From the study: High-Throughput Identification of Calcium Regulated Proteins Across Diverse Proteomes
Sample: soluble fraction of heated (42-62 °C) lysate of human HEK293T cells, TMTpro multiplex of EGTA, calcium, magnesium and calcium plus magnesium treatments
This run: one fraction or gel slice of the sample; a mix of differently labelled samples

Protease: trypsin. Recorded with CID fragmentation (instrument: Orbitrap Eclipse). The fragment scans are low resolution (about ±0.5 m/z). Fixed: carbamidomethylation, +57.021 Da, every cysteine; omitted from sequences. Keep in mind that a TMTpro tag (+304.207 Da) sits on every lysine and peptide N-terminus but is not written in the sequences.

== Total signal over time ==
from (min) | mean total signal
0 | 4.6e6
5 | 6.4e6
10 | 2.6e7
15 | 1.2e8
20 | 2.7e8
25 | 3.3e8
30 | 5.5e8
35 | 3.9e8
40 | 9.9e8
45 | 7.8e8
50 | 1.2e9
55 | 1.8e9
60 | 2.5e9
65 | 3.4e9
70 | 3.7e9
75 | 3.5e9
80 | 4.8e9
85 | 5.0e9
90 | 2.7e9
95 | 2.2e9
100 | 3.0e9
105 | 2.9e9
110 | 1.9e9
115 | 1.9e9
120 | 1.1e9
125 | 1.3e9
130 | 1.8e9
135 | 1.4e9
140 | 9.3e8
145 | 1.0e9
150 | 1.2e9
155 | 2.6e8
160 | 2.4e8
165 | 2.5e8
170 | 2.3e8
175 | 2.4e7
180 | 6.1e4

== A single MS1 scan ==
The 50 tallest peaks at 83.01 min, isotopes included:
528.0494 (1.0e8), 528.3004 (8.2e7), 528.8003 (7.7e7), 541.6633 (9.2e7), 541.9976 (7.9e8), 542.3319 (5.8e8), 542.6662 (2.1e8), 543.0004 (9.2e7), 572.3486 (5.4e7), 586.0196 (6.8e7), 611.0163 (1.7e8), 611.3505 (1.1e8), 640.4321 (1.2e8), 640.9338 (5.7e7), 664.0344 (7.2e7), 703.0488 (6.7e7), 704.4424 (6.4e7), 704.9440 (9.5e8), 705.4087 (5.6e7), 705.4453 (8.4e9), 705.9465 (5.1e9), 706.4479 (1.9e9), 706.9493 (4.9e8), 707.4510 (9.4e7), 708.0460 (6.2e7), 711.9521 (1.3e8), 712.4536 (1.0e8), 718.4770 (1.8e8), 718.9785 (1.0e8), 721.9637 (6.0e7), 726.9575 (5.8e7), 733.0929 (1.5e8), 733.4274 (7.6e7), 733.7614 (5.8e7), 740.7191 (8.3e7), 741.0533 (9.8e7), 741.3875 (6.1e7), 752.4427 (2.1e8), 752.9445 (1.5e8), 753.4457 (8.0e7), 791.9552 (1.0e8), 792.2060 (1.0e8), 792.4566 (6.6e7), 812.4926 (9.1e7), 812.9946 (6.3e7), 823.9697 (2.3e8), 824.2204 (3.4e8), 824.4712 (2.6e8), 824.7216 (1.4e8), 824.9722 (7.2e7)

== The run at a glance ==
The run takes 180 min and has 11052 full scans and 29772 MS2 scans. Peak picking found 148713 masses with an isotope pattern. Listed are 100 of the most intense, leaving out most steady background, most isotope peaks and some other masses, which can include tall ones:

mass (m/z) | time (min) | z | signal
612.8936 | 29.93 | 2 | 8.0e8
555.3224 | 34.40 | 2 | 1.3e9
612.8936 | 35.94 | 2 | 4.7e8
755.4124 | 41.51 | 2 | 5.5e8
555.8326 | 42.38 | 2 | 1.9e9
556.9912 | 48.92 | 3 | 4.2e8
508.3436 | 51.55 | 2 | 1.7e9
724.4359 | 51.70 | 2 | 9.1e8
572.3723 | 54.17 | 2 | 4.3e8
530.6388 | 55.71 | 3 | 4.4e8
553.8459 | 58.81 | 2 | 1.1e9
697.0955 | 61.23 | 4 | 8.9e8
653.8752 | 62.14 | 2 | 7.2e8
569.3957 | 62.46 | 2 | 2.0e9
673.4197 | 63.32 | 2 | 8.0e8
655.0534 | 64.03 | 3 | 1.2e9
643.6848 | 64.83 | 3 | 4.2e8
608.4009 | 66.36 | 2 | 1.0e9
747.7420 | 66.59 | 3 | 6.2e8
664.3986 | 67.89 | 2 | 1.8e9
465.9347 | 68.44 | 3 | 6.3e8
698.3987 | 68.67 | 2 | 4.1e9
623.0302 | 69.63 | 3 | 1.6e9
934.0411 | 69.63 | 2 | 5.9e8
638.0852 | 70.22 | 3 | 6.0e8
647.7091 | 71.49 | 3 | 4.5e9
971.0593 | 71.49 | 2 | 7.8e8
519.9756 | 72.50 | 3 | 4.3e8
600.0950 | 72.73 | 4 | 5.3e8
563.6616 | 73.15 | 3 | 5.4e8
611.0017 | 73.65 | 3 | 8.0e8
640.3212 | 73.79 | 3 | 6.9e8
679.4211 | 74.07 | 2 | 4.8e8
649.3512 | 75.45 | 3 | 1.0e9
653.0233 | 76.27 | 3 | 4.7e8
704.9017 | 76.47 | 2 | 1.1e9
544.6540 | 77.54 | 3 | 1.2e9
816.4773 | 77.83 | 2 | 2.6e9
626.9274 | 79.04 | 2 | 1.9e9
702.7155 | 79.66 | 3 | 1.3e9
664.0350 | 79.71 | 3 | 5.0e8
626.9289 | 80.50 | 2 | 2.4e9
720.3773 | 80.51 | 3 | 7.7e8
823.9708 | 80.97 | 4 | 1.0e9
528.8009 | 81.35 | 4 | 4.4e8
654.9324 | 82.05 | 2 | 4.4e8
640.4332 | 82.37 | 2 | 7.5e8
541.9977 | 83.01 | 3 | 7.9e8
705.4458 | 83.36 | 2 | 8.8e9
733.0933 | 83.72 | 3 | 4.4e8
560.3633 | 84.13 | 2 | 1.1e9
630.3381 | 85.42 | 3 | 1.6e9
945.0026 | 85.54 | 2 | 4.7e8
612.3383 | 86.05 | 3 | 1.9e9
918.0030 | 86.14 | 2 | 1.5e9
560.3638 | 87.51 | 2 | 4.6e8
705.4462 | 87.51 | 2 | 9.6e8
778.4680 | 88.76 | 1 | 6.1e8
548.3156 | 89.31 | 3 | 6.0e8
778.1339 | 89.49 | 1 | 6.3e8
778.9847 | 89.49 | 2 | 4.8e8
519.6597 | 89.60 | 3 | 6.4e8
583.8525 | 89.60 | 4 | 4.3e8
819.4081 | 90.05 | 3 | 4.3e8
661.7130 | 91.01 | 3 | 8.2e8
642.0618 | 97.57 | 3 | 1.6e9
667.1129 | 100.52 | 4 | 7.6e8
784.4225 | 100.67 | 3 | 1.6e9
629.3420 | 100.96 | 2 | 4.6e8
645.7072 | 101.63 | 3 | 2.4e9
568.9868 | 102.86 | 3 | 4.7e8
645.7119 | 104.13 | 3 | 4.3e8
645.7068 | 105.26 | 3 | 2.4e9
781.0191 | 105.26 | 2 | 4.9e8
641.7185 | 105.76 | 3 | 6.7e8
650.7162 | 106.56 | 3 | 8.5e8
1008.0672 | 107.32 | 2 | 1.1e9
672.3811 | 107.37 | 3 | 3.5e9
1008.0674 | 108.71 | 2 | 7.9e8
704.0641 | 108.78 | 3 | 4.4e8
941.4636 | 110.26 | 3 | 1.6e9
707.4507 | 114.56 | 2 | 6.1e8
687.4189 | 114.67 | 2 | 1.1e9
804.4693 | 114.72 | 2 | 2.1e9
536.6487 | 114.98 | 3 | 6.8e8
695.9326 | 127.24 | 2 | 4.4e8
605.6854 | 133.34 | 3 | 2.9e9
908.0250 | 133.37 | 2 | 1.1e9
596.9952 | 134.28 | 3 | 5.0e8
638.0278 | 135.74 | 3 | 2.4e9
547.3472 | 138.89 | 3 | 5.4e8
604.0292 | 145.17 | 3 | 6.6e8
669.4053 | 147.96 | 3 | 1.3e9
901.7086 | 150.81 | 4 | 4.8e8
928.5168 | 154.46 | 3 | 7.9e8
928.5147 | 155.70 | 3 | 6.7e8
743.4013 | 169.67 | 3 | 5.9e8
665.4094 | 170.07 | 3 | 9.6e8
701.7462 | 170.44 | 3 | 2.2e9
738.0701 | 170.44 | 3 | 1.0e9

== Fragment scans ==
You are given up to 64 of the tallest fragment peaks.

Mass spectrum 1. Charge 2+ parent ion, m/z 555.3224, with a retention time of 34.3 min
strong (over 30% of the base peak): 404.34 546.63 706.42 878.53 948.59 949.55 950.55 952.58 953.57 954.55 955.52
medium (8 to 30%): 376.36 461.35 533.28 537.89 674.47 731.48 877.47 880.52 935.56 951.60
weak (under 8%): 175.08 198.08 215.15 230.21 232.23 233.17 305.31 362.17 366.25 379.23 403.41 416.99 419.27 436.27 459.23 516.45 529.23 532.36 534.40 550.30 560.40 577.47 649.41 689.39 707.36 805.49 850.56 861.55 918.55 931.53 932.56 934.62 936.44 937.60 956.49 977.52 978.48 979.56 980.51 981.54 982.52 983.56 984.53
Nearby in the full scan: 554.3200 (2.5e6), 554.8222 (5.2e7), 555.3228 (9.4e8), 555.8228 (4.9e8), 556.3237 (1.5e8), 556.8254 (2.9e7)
Peak annotations: y1 (175.08), y2 (232.23), y3 (379.23), y4 (436.27), y5 (550.30), y6 (649.41), y7 (706.42), b1 (404.34), b2 (461.35), b3 (560.40), b4 (674.47), b5 (731.48), b6 (878.53), b7 (935.56), y2-NH3 (215.15), y3-NH3 (362.17), y4-NH3 (419.27), y5-NH3 (533.28), y7-NH3 (689.39), b6-NH3 (861.55), b7-NH3 (918.55), a1 (376.36), a6 (850.56), prec-H2O^2 (546.63), y7+i (707.36), b7+i (936.44)
Ranked matches:
#1 VGVNGFGR (confidence 0.99)

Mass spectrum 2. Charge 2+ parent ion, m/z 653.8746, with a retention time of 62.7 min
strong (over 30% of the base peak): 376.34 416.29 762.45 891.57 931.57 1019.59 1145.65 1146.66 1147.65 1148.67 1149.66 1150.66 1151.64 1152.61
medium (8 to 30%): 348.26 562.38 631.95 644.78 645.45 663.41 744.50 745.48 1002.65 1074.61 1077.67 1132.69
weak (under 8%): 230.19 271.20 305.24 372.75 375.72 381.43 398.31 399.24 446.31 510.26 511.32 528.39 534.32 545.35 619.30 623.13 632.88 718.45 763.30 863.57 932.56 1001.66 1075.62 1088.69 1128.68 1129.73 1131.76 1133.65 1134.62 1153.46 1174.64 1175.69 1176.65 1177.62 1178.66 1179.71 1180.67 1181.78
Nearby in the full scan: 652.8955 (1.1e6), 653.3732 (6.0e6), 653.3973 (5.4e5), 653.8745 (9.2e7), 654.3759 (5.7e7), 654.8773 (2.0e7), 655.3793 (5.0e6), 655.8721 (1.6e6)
Peak annotations: y3 (416.29), y4 (545.35), y6 (745.48), y7 (931.57), b1 (376.34), b2 (562.38), b3 (663.41), b4 (762.45), b5 (891.57), b6 (1019.59), b7 (1132.69), y2-NH3 (271.20), y3-H2O (398.31), y4-NH3 (528.39), b4-H2O (744.50), b6-H2O (1001.66), b6-NH3 (1002.65), a1 (348.26), a2 (534.32), a5 (863.57), prec-H2O^2 (644.78), b4+i (763.30), y7+i (932.56), b7+i (1133.65)
Ranked matches:
#1 AWTVEQLR (confidence 0.99)

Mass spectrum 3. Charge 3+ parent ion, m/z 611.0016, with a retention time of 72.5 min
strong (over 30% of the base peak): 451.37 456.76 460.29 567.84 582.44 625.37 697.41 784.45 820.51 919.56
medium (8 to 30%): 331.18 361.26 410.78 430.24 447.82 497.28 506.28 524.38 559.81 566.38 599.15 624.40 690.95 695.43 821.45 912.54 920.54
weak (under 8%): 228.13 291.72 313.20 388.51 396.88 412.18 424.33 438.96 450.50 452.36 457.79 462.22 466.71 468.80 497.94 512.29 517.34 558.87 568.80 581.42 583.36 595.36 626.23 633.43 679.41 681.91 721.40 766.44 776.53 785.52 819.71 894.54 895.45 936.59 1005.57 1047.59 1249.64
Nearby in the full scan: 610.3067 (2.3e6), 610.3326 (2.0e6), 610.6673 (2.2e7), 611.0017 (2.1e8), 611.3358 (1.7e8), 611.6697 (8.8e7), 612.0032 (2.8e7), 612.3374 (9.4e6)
Peak annotations: y1 (451.37), y2 (582.44), y2^2 (291.72), y3 (697.41), y4 (784.45), y5 (912.54), y5^2 (456.76), y6^2 (506.28), b3 (624.40), b4 (721.40), b4^2 (361.26), b5 (820.51), b5^2 (410.78), b6 (919.56), b6^2 (460.29), b7 (1047.59), b7^2 (524.38), b8^2 (567.84), b9 (1249.64), b9^2 (625.37), y3-H2O (679.41), y4-H2O (766.44), y5-H2O (894.54), y5-H2O^2 (447.82), y6-H2O^2 (497.28), y8-H2O^2 (595.36), b8-H2O^2 (558.87), a1 (424.33), y2+i (583.36), y4+i (785.52), b5+i (821.45), b6+i (920.54)
Ranked matches:
#1 FGDPVVQSDMK (confidence 0.99)

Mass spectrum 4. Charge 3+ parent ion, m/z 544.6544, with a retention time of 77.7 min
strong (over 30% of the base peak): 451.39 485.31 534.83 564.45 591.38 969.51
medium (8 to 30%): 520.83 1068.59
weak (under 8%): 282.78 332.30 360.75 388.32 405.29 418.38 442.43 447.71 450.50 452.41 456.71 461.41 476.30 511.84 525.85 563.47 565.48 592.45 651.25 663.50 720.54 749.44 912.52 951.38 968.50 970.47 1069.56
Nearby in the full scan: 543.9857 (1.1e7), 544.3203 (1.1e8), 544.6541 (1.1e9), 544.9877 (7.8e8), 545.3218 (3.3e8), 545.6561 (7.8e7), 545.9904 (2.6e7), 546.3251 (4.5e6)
Peak annotations: y1 (451.39), y2 (564.45), y2^2 (282.78), y3 (663.50), y3^2 (332.30), y4 (720.54), y4^2 (360.75), y5^2 (442.43), b1 (418.38), b4 (749.44), b5 (912.52), b5^2 (456.71), b6 (969.51), b6^2 (485.31), b7 (1068.59), b7^2 (534.83), b8^2 (591.38), b7-H2O^2 (525.85), y1+i (452.41), y2+i (565.48), b6+i (970.47), b7+i (1069.56)
Ranked matches:
#1 LSEDYGVLK (confidence 0.99)

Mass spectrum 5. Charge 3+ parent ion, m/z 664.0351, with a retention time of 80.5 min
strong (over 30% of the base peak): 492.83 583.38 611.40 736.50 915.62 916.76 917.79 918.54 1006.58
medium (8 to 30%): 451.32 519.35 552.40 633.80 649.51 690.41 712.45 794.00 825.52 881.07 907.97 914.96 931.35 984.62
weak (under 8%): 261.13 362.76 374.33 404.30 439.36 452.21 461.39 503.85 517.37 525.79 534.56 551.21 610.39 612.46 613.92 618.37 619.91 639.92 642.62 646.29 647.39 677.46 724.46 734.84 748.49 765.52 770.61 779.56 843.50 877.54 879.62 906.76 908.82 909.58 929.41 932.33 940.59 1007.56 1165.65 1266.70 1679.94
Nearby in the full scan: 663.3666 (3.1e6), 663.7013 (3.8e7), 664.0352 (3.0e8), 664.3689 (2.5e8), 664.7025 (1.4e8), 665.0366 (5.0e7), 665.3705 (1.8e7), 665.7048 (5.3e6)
Peak annotations: y1 (451.32), y2 (552.40), y3 (712.45), y4 (825.52), y5 (940.59), y9^2 (736.50), y10^2 (794.00), b1 (404.30), b2 (519.35), b3 (618.37), b4 (765.52), b5^2 (461.39), b6^2 (525.79), b7 (1165.65), b7^2 (583.38), b8^2 (639.92), b10^2 (770.61), y1+i (452.21)
Ranked matches:
#1 VDVFREDLCTK (confidence 0.99)

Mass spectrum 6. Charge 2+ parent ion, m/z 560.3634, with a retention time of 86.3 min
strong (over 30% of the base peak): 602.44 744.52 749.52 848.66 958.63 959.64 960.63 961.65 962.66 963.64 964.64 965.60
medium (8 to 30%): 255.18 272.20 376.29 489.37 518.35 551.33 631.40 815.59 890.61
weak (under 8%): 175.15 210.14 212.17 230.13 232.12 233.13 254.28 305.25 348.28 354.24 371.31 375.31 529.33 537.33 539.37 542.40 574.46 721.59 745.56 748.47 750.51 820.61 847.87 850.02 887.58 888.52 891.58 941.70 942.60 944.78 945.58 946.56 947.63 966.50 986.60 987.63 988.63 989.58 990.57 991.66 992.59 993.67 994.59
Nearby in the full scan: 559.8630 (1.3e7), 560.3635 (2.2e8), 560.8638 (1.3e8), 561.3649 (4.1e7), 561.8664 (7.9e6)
Peak annotations: y1 (175.15), y2 (272.20), y3 (371.31), y4 (518.35), y5 (631.40), y6 (744.52), b1 (376.29), b2 (489.37), b3 (602.44), b4 (749.52), b5 (848.66), b6 (945.58), y2-NH3 (255.18), y3-NH3 (354.24), a1 (348.28), a3 (574.46), a4 (721.59), a5 (820.61), prec-H2O^2 (551.33), y6+i (745.56), b4+i (750.51), b6+i (946.56)
Ranked matches:
#1 ALLFVPR (confidence 0.55)
#2 AILFVPR (confidence 0.45)

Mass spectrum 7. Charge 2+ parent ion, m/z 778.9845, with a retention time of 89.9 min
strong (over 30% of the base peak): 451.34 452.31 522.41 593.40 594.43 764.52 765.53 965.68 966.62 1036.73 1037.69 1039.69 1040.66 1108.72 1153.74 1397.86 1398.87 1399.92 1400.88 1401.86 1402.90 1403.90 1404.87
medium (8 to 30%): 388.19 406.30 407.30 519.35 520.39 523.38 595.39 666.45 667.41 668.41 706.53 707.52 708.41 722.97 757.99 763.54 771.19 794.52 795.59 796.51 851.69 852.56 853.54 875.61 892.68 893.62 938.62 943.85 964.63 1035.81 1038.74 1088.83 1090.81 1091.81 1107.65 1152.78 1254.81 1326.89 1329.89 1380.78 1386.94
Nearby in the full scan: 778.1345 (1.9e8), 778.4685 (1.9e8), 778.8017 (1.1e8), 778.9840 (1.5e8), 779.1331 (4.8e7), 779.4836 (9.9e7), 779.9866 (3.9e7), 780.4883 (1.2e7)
Peak annotations: y1 (451.34), y2 (522.41), y3 (593.40), y4 (706.53), y5 (763.54), b1 (406.30), b2 (519.35), b3 (666.45), b4 (794.52), b5 (851.69), b6 (964.63), b7 (1035.81)
Ranked matches:
#1 TIFQGIAAK (confidence 0.90)

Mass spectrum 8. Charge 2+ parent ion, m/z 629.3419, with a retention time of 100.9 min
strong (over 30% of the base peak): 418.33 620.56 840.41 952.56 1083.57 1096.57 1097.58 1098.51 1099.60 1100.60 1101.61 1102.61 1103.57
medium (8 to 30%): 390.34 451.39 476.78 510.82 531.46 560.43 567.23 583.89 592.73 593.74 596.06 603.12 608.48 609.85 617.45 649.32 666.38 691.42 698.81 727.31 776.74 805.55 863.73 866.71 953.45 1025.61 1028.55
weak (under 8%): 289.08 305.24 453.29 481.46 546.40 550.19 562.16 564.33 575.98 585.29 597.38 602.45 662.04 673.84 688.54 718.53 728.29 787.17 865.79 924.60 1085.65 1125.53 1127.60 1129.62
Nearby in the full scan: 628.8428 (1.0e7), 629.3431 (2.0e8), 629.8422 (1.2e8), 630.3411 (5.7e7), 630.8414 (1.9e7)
Peak annotations: y3 (453.29), y4 (567.23), y5 (727.31), y6 (840.41), b1 (418.33), b2 (531.46), b3 (691.42), b4 (805.55), b5 (952.56), b6 (1083.57), y2-NH3 (289.08), y4-NH3 (550.19), a1 (390.34), a5 (924.60), prec-H2O^2 (620.56), y5+i (728.29), b5+i (953.45)
Ranked matches:
#1 LLCNFMR (confidence 0.99)

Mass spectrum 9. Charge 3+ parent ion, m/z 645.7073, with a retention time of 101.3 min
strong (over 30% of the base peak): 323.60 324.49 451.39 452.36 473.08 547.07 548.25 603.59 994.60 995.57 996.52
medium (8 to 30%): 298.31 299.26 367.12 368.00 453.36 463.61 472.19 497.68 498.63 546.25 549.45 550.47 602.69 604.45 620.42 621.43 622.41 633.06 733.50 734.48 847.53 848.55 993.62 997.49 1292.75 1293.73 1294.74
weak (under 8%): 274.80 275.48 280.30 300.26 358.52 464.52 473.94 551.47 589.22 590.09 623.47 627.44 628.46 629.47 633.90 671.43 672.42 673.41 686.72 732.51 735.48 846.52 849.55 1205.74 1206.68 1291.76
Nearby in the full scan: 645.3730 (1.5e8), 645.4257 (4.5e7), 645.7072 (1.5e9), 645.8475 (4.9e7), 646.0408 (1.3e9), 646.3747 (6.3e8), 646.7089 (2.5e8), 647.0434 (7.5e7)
Peak annotations: y1 (451.39), y2^2 (274.80), y3^2 (323.60), y4 (732.51), y4^2 (367.12), y6^2 (472.19), b3 (620.42), b5 (846.52), b6 (993.62), b6^2 (497.68), b7^2 (546.25), b8^2 (602.69), y3-H2O (627.44)
Ranked matches:
#1 ESVPEFPLSPPK (confidence 0.99)

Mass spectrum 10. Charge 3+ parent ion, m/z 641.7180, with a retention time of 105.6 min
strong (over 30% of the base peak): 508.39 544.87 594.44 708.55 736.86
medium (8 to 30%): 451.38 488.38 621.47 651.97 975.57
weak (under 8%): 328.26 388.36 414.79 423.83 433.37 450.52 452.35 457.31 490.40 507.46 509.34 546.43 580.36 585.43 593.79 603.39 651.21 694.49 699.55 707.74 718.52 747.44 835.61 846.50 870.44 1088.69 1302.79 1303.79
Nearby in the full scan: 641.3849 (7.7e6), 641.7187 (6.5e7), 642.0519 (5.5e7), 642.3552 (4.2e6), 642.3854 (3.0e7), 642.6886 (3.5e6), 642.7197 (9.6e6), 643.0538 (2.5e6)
Peak annotations: y1 (451.38), y2 (508.39), y3 (621.47), y5 (835.61), b2 (546.43), b5 (747.44), b6 (846.50), b6^2 (423.83), b7 (975.57), b7^2 (488.38), b8 (1088.69), b8^2 (544.87), b9^2 (594.44), b10 (1302.79), b11^2 (708.55), b12^2 (736.86), b6-H2O^2 (414.79), b10^2 or y10-H2O^2 (651.97), y1+i (452.35), y2+i (509.34), b10+i (1303.79)
Ranked matches:
#1 QLGGSVELVDIGK (confidence 0.99)

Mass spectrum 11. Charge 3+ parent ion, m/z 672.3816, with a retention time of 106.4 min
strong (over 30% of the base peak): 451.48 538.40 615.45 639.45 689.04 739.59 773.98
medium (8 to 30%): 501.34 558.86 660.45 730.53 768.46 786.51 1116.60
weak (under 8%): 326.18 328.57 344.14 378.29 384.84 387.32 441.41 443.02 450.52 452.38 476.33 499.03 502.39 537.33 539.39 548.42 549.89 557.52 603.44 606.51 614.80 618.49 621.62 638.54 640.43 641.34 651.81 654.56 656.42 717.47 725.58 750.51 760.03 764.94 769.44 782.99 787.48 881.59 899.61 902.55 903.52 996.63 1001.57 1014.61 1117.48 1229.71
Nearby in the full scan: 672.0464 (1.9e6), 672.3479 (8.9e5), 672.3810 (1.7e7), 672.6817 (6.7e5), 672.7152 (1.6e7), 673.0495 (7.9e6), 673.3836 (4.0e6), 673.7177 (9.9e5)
Peak annotations: y1 (451.48), y2 (538.40), y3 (639.45), y4 (786.51), y5^2 (450.52), y6 (1014.61), b2 (476.33), b6 (902.55), b7 (1001.57), b7^2 (501.34), b8 (1116.60), b8^2 (558.86), b9 (1229.71), b9^2 (615.45), b10^2 (689.04), b11^2 (739.59), b12^2 (782.99), y4-H2O (768.46), y6-H2O (996.63), b8-H2O^2 (549.89), b11-H2O^2 (730.53), b12-H2O^2 (773.98), y1+i (452.38), y2+i (539.39), y3+i (640.43), y4-H2O+i (769.44), y4+i (787.48), b6+i (903.52), b8+i (1117.48)
Ranked matches:
#1 GNPTVEVDLFTSK (confidence 0.99)

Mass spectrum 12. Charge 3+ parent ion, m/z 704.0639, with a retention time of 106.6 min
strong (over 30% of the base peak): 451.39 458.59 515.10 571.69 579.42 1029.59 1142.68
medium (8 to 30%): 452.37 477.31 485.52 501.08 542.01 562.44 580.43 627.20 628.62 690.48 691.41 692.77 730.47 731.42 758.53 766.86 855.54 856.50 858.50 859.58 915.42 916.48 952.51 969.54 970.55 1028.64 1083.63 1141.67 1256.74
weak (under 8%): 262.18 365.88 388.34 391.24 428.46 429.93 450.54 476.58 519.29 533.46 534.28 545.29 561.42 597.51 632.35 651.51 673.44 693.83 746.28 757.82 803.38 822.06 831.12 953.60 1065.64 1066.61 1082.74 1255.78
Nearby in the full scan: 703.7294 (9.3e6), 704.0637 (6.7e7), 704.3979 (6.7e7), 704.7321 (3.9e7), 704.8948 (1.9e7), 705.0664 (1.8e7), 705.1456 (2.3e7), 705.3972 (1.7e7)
Peak annotations: y1 (451.39), y2 (579.42), y4 (855.54), y4^2 (428.46), y5 (969.54), y5^2 (485.52), y6 (1082.74), y6^2 (542.01), y8^2 (627.20), b2 (477.31), b5 (730.47), b6 (858.50), b7 (915.42), b7^2 (458.59), b8 (1028.64), b8^2 (515.10), b9 (1141.67), b9^2 (571.69), b10 (1255.78), b10^2 (628.62), b12^2 (766.86), y2-H2O (561.42), y3-H2O (690.48), y5-NH3 (952.51), y6-NH3 (1065.64), b9-H2O^2 or y2-NH3 (562.44), y1+i (452.37), y2+i (580.43), b5+i (731.42), b6+i (859.58), y5-NH3+i (953.60), y6-NH3+i (1066.61)
Ranked matches:
#1 GDGPVQGIINFEQK (confidence 0.99)

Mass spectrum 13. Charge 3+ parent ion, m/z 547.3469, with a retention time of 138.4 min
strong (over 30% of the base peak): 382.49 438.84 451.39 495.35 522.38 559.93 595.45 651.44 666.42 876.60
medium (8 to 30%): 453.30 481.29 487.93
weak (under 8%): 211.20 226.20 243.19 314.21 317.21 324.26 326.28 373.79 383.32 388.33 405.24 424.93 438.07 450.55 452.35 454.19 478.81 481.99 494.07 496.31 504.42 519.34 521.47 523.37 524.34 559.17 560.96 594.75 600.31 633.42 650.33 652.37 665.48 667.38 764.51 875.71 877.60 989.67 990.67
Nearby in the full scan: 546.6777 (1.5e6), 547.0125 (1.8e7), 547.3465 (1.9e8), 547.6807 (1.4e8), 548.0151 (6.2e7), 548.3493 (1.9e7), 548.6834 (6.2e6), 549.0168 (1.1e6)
Peak annotations: y1 (451.39), y1^2 (226.20), y2 (522.38), y3 (651.44), y3^2 (326.28), y4 (764.51), y6^2 (487.93), b2 (519.34), b3 (666.42), b4^2 (382.49), b5 (876.60), b5^2 (438.84), b6 (989.67), b6^2 (495.35), b7^2 (559.93), b8^2 (595.45), y2-H2O (504.42), y3-H2O (633.42), y1+i (452.35), y2+i (523.37), y3+i (652.37), b3+i (667.38), b6+i (990.67)
Ranked matches:
#1 TLFPLIEAK (confidence 0.99)

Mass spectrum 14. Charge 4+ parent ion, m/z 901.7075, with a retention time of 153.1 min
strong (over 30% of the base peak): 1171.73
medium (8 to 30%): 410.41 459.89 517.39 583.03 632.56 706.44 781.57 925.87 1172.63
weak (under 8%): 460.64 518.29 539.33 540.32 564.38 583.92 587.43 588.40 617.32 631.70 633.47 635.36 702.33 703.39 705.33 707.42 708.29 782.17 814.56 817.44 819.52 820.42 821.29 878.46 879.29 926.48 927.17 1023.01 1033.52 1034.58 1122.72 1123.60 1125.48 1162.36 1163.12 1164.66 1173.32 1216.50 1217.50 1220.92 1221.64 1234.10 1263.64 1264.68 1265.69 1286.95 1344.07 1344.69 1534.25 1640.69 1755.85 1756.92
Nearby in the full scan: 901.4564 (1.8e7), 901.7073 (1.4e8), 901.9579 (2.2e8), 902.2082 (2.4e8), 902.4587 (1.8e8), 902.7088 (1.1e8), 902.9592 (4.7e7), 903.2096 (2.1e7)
Peak annotations: y5 (539.33), y6 (702.33), y19^2 (1220.92), b4 (635.36), b5 (706.44), b6 (819.52), b6^2 (410.41), b7^2 (459.89), b9^2 (583.03), b10 (1263.64), b10^2 (632.56), b13^2 (925.87), b8^2 or y9-H2O^2 (517.39), y6+i (703.39), b5+i (707.42), b10+i (1264.68)
Ranked matches:
#1 SGDAAIVDMVPGKPMCVESFSDYPPLGR (confidence 0.99)

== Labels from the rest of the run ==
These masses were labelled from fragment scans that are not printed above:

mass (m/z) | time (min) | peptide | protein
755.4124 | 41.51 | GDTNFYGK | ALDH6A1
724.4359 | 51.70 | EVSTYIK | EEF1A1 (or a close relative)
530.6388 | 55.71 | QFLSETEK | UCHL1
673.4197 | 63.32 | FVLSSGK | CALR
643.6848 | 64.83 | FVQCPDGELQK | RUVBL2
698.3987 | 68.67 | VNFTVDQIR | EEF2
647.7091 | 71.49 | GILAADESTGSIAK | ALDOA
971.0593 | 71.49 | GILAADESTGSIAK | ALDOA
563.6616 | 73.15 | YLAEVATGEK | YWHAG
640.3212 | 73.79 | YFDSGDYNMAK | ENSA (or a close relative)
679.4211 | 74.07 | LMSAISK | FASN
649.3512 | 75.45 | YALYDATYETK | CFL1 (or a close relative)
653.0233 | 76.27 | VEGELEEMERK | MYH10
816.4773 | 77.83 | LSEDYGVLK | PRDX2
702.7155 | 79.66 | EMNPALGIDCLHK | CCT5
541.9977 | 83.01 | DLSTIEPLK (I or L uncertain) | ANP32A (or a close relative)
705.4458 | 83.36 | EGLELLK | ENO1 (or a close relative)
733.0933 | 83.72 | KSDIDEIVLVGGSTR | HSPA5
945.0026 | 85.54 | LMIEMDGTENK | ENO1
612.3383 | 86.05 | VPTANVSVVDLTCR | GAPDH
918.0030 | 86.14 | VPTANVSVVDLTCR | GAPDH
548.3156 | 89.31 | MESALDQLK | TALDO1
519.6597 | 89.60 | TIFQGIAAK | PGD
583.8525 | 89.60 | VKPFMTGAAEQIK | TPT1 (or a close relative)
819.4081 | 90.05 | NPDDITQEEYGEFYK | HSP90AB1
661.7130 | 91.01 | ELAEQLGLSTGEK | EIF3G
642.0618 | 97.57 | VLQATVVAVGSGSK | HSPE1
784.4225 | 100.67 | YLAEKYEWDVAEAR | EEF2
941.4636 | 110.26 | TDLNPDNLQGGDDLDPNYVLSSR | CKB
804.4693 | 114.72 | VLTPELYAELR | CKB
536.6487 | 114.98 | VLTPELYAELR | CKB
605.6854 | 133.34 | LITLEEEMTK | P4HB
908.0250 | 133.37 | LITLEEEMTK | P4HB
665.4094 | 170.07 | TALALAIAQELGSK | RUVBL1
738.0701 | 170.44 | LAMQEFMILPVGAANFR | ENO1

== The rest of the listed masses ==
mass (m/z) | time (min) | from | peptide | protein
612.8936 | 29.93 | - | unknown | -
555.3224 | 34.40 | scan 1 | VGVNGFGR | GAPDH
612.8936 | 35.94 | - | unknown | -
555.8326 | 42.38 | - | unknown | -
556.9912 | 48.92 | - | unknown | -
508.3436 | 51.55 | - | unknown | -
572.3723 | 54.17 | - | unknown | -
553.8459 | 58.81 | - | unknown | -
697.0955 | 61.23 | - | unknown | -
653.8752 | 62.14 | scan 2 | AWTVEQLR | FKBP3
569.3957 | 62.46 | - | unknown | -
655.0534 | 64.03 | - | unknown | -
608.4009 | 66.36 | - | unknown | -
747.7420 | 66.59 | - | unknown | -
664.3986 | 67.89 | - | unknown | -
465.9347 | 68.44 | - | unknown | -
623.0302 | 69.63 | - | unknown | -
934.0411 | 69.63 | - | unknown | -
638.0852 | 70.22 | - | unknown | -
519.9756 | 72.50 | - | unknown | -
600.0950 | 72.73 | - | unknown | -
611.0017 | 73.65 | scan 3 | FGDPVVQSDMK | HSPA1A
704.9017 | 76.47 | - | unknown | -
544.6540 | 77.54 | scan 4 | LSEDYGVLK | PRDX2
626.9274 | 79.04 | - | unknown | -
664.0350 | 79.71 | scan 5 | VDVFREDLCTK | PSME1
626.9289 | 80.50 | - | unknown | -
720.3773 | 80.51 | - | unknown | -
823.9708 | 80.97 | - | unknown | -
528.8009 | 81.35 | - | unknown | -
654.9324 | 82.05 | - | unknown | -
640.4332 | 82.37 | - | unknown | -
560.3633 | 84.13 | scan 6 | ALLFVPR (I or L uncertain) | HSP90AA1 (or a close relative)
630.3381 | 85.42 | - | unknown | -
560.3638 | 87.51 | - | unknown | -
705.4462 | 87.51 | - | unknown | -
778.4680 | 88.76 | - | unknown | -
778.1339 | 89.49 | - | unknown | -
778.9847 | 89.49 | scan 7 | TIFQGIAAK | PGD
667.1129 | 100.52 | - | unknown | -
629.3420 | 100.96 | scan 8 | LLCNFMR | PSMA1
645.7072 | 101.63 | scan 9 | ESVPEFPLSPPK | STMN1
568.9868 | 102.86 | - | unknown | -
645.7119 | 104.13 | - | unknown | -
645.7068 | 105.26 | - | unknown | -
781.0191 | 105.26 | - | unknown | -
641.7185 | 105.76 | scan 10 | QLGGSVELVDIGK | CNDP2
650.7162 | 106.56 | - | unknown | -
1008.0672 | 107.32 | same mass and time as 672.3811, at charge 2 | GNPTVEVDLFTSK | ENO1
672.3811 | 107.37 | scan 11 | GNPTVEVDLFTSK | ENO1
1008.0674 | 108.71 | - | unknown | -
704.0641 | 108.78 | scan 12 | GDGPVQGIINFEQK | SOD1
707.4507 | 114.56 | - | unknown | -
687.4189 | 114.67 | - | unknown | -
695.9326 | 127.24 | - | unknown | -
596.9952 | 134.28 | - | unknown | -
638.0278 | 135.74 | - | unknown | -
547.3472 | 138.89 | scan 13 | TLFPLIEAK | XRCC5
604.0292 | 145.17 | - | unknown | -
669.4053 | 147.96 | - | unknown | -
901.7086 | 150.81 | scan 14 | SGDAAIVDMVPGKPMCVESFSDYPPLGR | EEF1A1 (or a close relative)
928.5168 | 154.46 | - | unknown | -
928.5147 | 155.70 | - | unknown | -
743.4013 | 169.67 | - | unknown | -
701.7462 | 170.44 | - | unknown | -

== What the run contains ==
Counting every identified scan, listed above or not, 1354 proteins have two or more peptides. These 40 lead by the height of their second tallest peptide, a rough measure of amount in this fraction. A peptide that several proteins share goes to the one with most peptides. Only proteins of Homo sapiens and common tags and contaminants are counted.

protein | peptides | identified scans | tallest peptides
Alpha-enolase (ENO1, P06733) | 14 | 85 | 8.8e9 3.5e9 1.0e9
Elongation factor 2 (EEF2, P13639) | 11 | 43 | 4.1e9 1.6e9 6.1e7
Creatine kinase B-type (CKB, P12277) | 7 | 25 | 2.1e9 1.6e9 1.6e8
Glyceraldehyde-3-phosphate dehydrogenase (GAPDH, P04406) | 5 | 17 | 1.9e9 1.3e9 9.2e6
10 kDa heat shock protein, mitochondrial (HSPE1, P61604) | 3 | 9 | 1.6e9 1.2e9 4.7e6
Elongation factor 1-alpha 1 (EEF1A1, P68104) (or a close relative) | 6 | 73 | 9.1e8 4.8e8 1.8e6
RuvB-like 1 (RUVBL1, Q9Y265) | 6 | 26 | 9.6e8 4.1e8 4.4e7
Fatty acid synthase (FASN, P49327) | 16 | 66 | 4.8e8 3.9e8 1.0e8
Fructose-bisphosphate aldolase A (ALDOA, P04075) | 5 | 14 | 7.8e8 3.3e8 5.6e6
Heat shock protein HSP 90-alpha (HSP90AA1, P07900) | 19 | 63 | 1.1e9 2.7e8 1.6e8
Glucose-6-phosphate isomerase (GPI, P06744) | 4 | 16 | 2.6e8 2.4e8 5.0e6
Heat shock 70 kDa protein 1A (HSPA1A, P0DMV8) | 14 | 47 | 8.0e8 2.3e8 1.2e8
Pyruvate kinase PKM (PKM, P14618) | 7 | 26 | 2.8e8 1.8e8 2.5e7
Tyrosine--tRNA ligase, cytoplasmic (YARS1, P54577) | 6 | 15 | 2.6e8 1.8e8 6.5e7
Myosin light polypeptide 6 (MYL6, P60660) | 3 | 15 | 2.4e8 1.8e8 3.5e7
Caprin-1 (CAPRIN1, Q14444) | 2 | 9 | 1.9e8 1.6e8
Endoplasmic reticulum chaperone BiP (HSPA5, P11021) | 8 | 16 | 4.4e8 1.5e8 1.7e7
Alpha-actinin-4 (ACTN4, O43707) | 18 | 40 | 3.5e8 1.4e8 1.0e8
SUMO-activating enzyme subunit 1 (SAE1, Q9UBE0) | 5 | 12 | 3.6e8 1.4e8 1.3e7
Ras-related C3 botulinum toxin substrate 1 (RAC1, P63000) | 4 | 8 | 1.5e8 1.4e8 3.9e6
Transketolase (TKT, P29401) | 4 | 22 | 3.0e8 1.3e8 1.0e8
Histidine--tRNA ligase, cytoplasmic (HARS1, P12081) | 5 | 11 | 2.8e8 1.3e8 8.0e6
Filamin-B (FLNB, O75369) | 14 | 30 | 1.9e8 1.2e8 6.6e7
Far upstream element-binding protein 2 (KHSRP, Q92945) | 12 | 31 | 2.6e8 1.1e8 3.1e7
Vinculin (VCL, P18206) | 14 | 25 | 1.6e8 1.1e8 2.8e7
Puromycin-sensitive aminopeptidase (NPEPPS, P55786) | 8 | 20 | 5.8e8 1.1e8 8.5e6
Eukaryotic translation initiation factor 3 subunit G (EIF3G, O75821) | 5 | 20 | 8.2e8 1.1e8 2.2e7
Nuclear transport factor 2 (NUTF2, P61970) | 2 | 13 | 1.3e8 1.1e8
High mobility group protein B3 (HMGB3, O15347) | 3 | 12 | 3.1e8 1.1e8 1.6e6
Filamin-A (FLNA, P21333) | 14 | 30 | 2.0e8 1.0e8 6.6e7
U1 small nuclear ribonucleoprotein A (SNRPA, P09012) | 2 | 17 | 2.0e8 1.0e8
Heat shock cognate 71 kDa protein (HSPA8, P11142) | 6 | 12 | 1.5e9 9.9e7 8.1e7
Adenylyl cyclase-associated protein 1 (CAP1, Q01518) | 3 | 10 | 1.4e8 9.9e7 1.6e7
Threonine--tRNA ligase 1, cytoplasmic (TARS1, P26639) | 8 | 19 | 1.9e8 9.5e7 7.7e7
Prefoldin subunit 3 (VBP1, P61758) | 2 | 6 | 4.0e8 8.5e7
Transforming protein RhoA (RHOA, P61586) | 2 | 8 | 1.5e8 8.3e7
Spectrin alpha chain, non-erythrocytic 1 (SPTAN1, Q13813) | 15 | 24 | 1.4e8 7.6e7 6.5e7
26S proteasome regulatory subunit 4 (PSMC1, P62191) | 4 | 13 | 2.3e8 7.5e7 1.1e7
Nucleolin (NCL, P19338) | 11 | 22 | 4.1e8 7.2e7 4.1e7
60 kDa heat shock protein, mitochondrial (HSPD1, P10809) | 6 | 11 | 1.3e8 7.2e7 1.1e7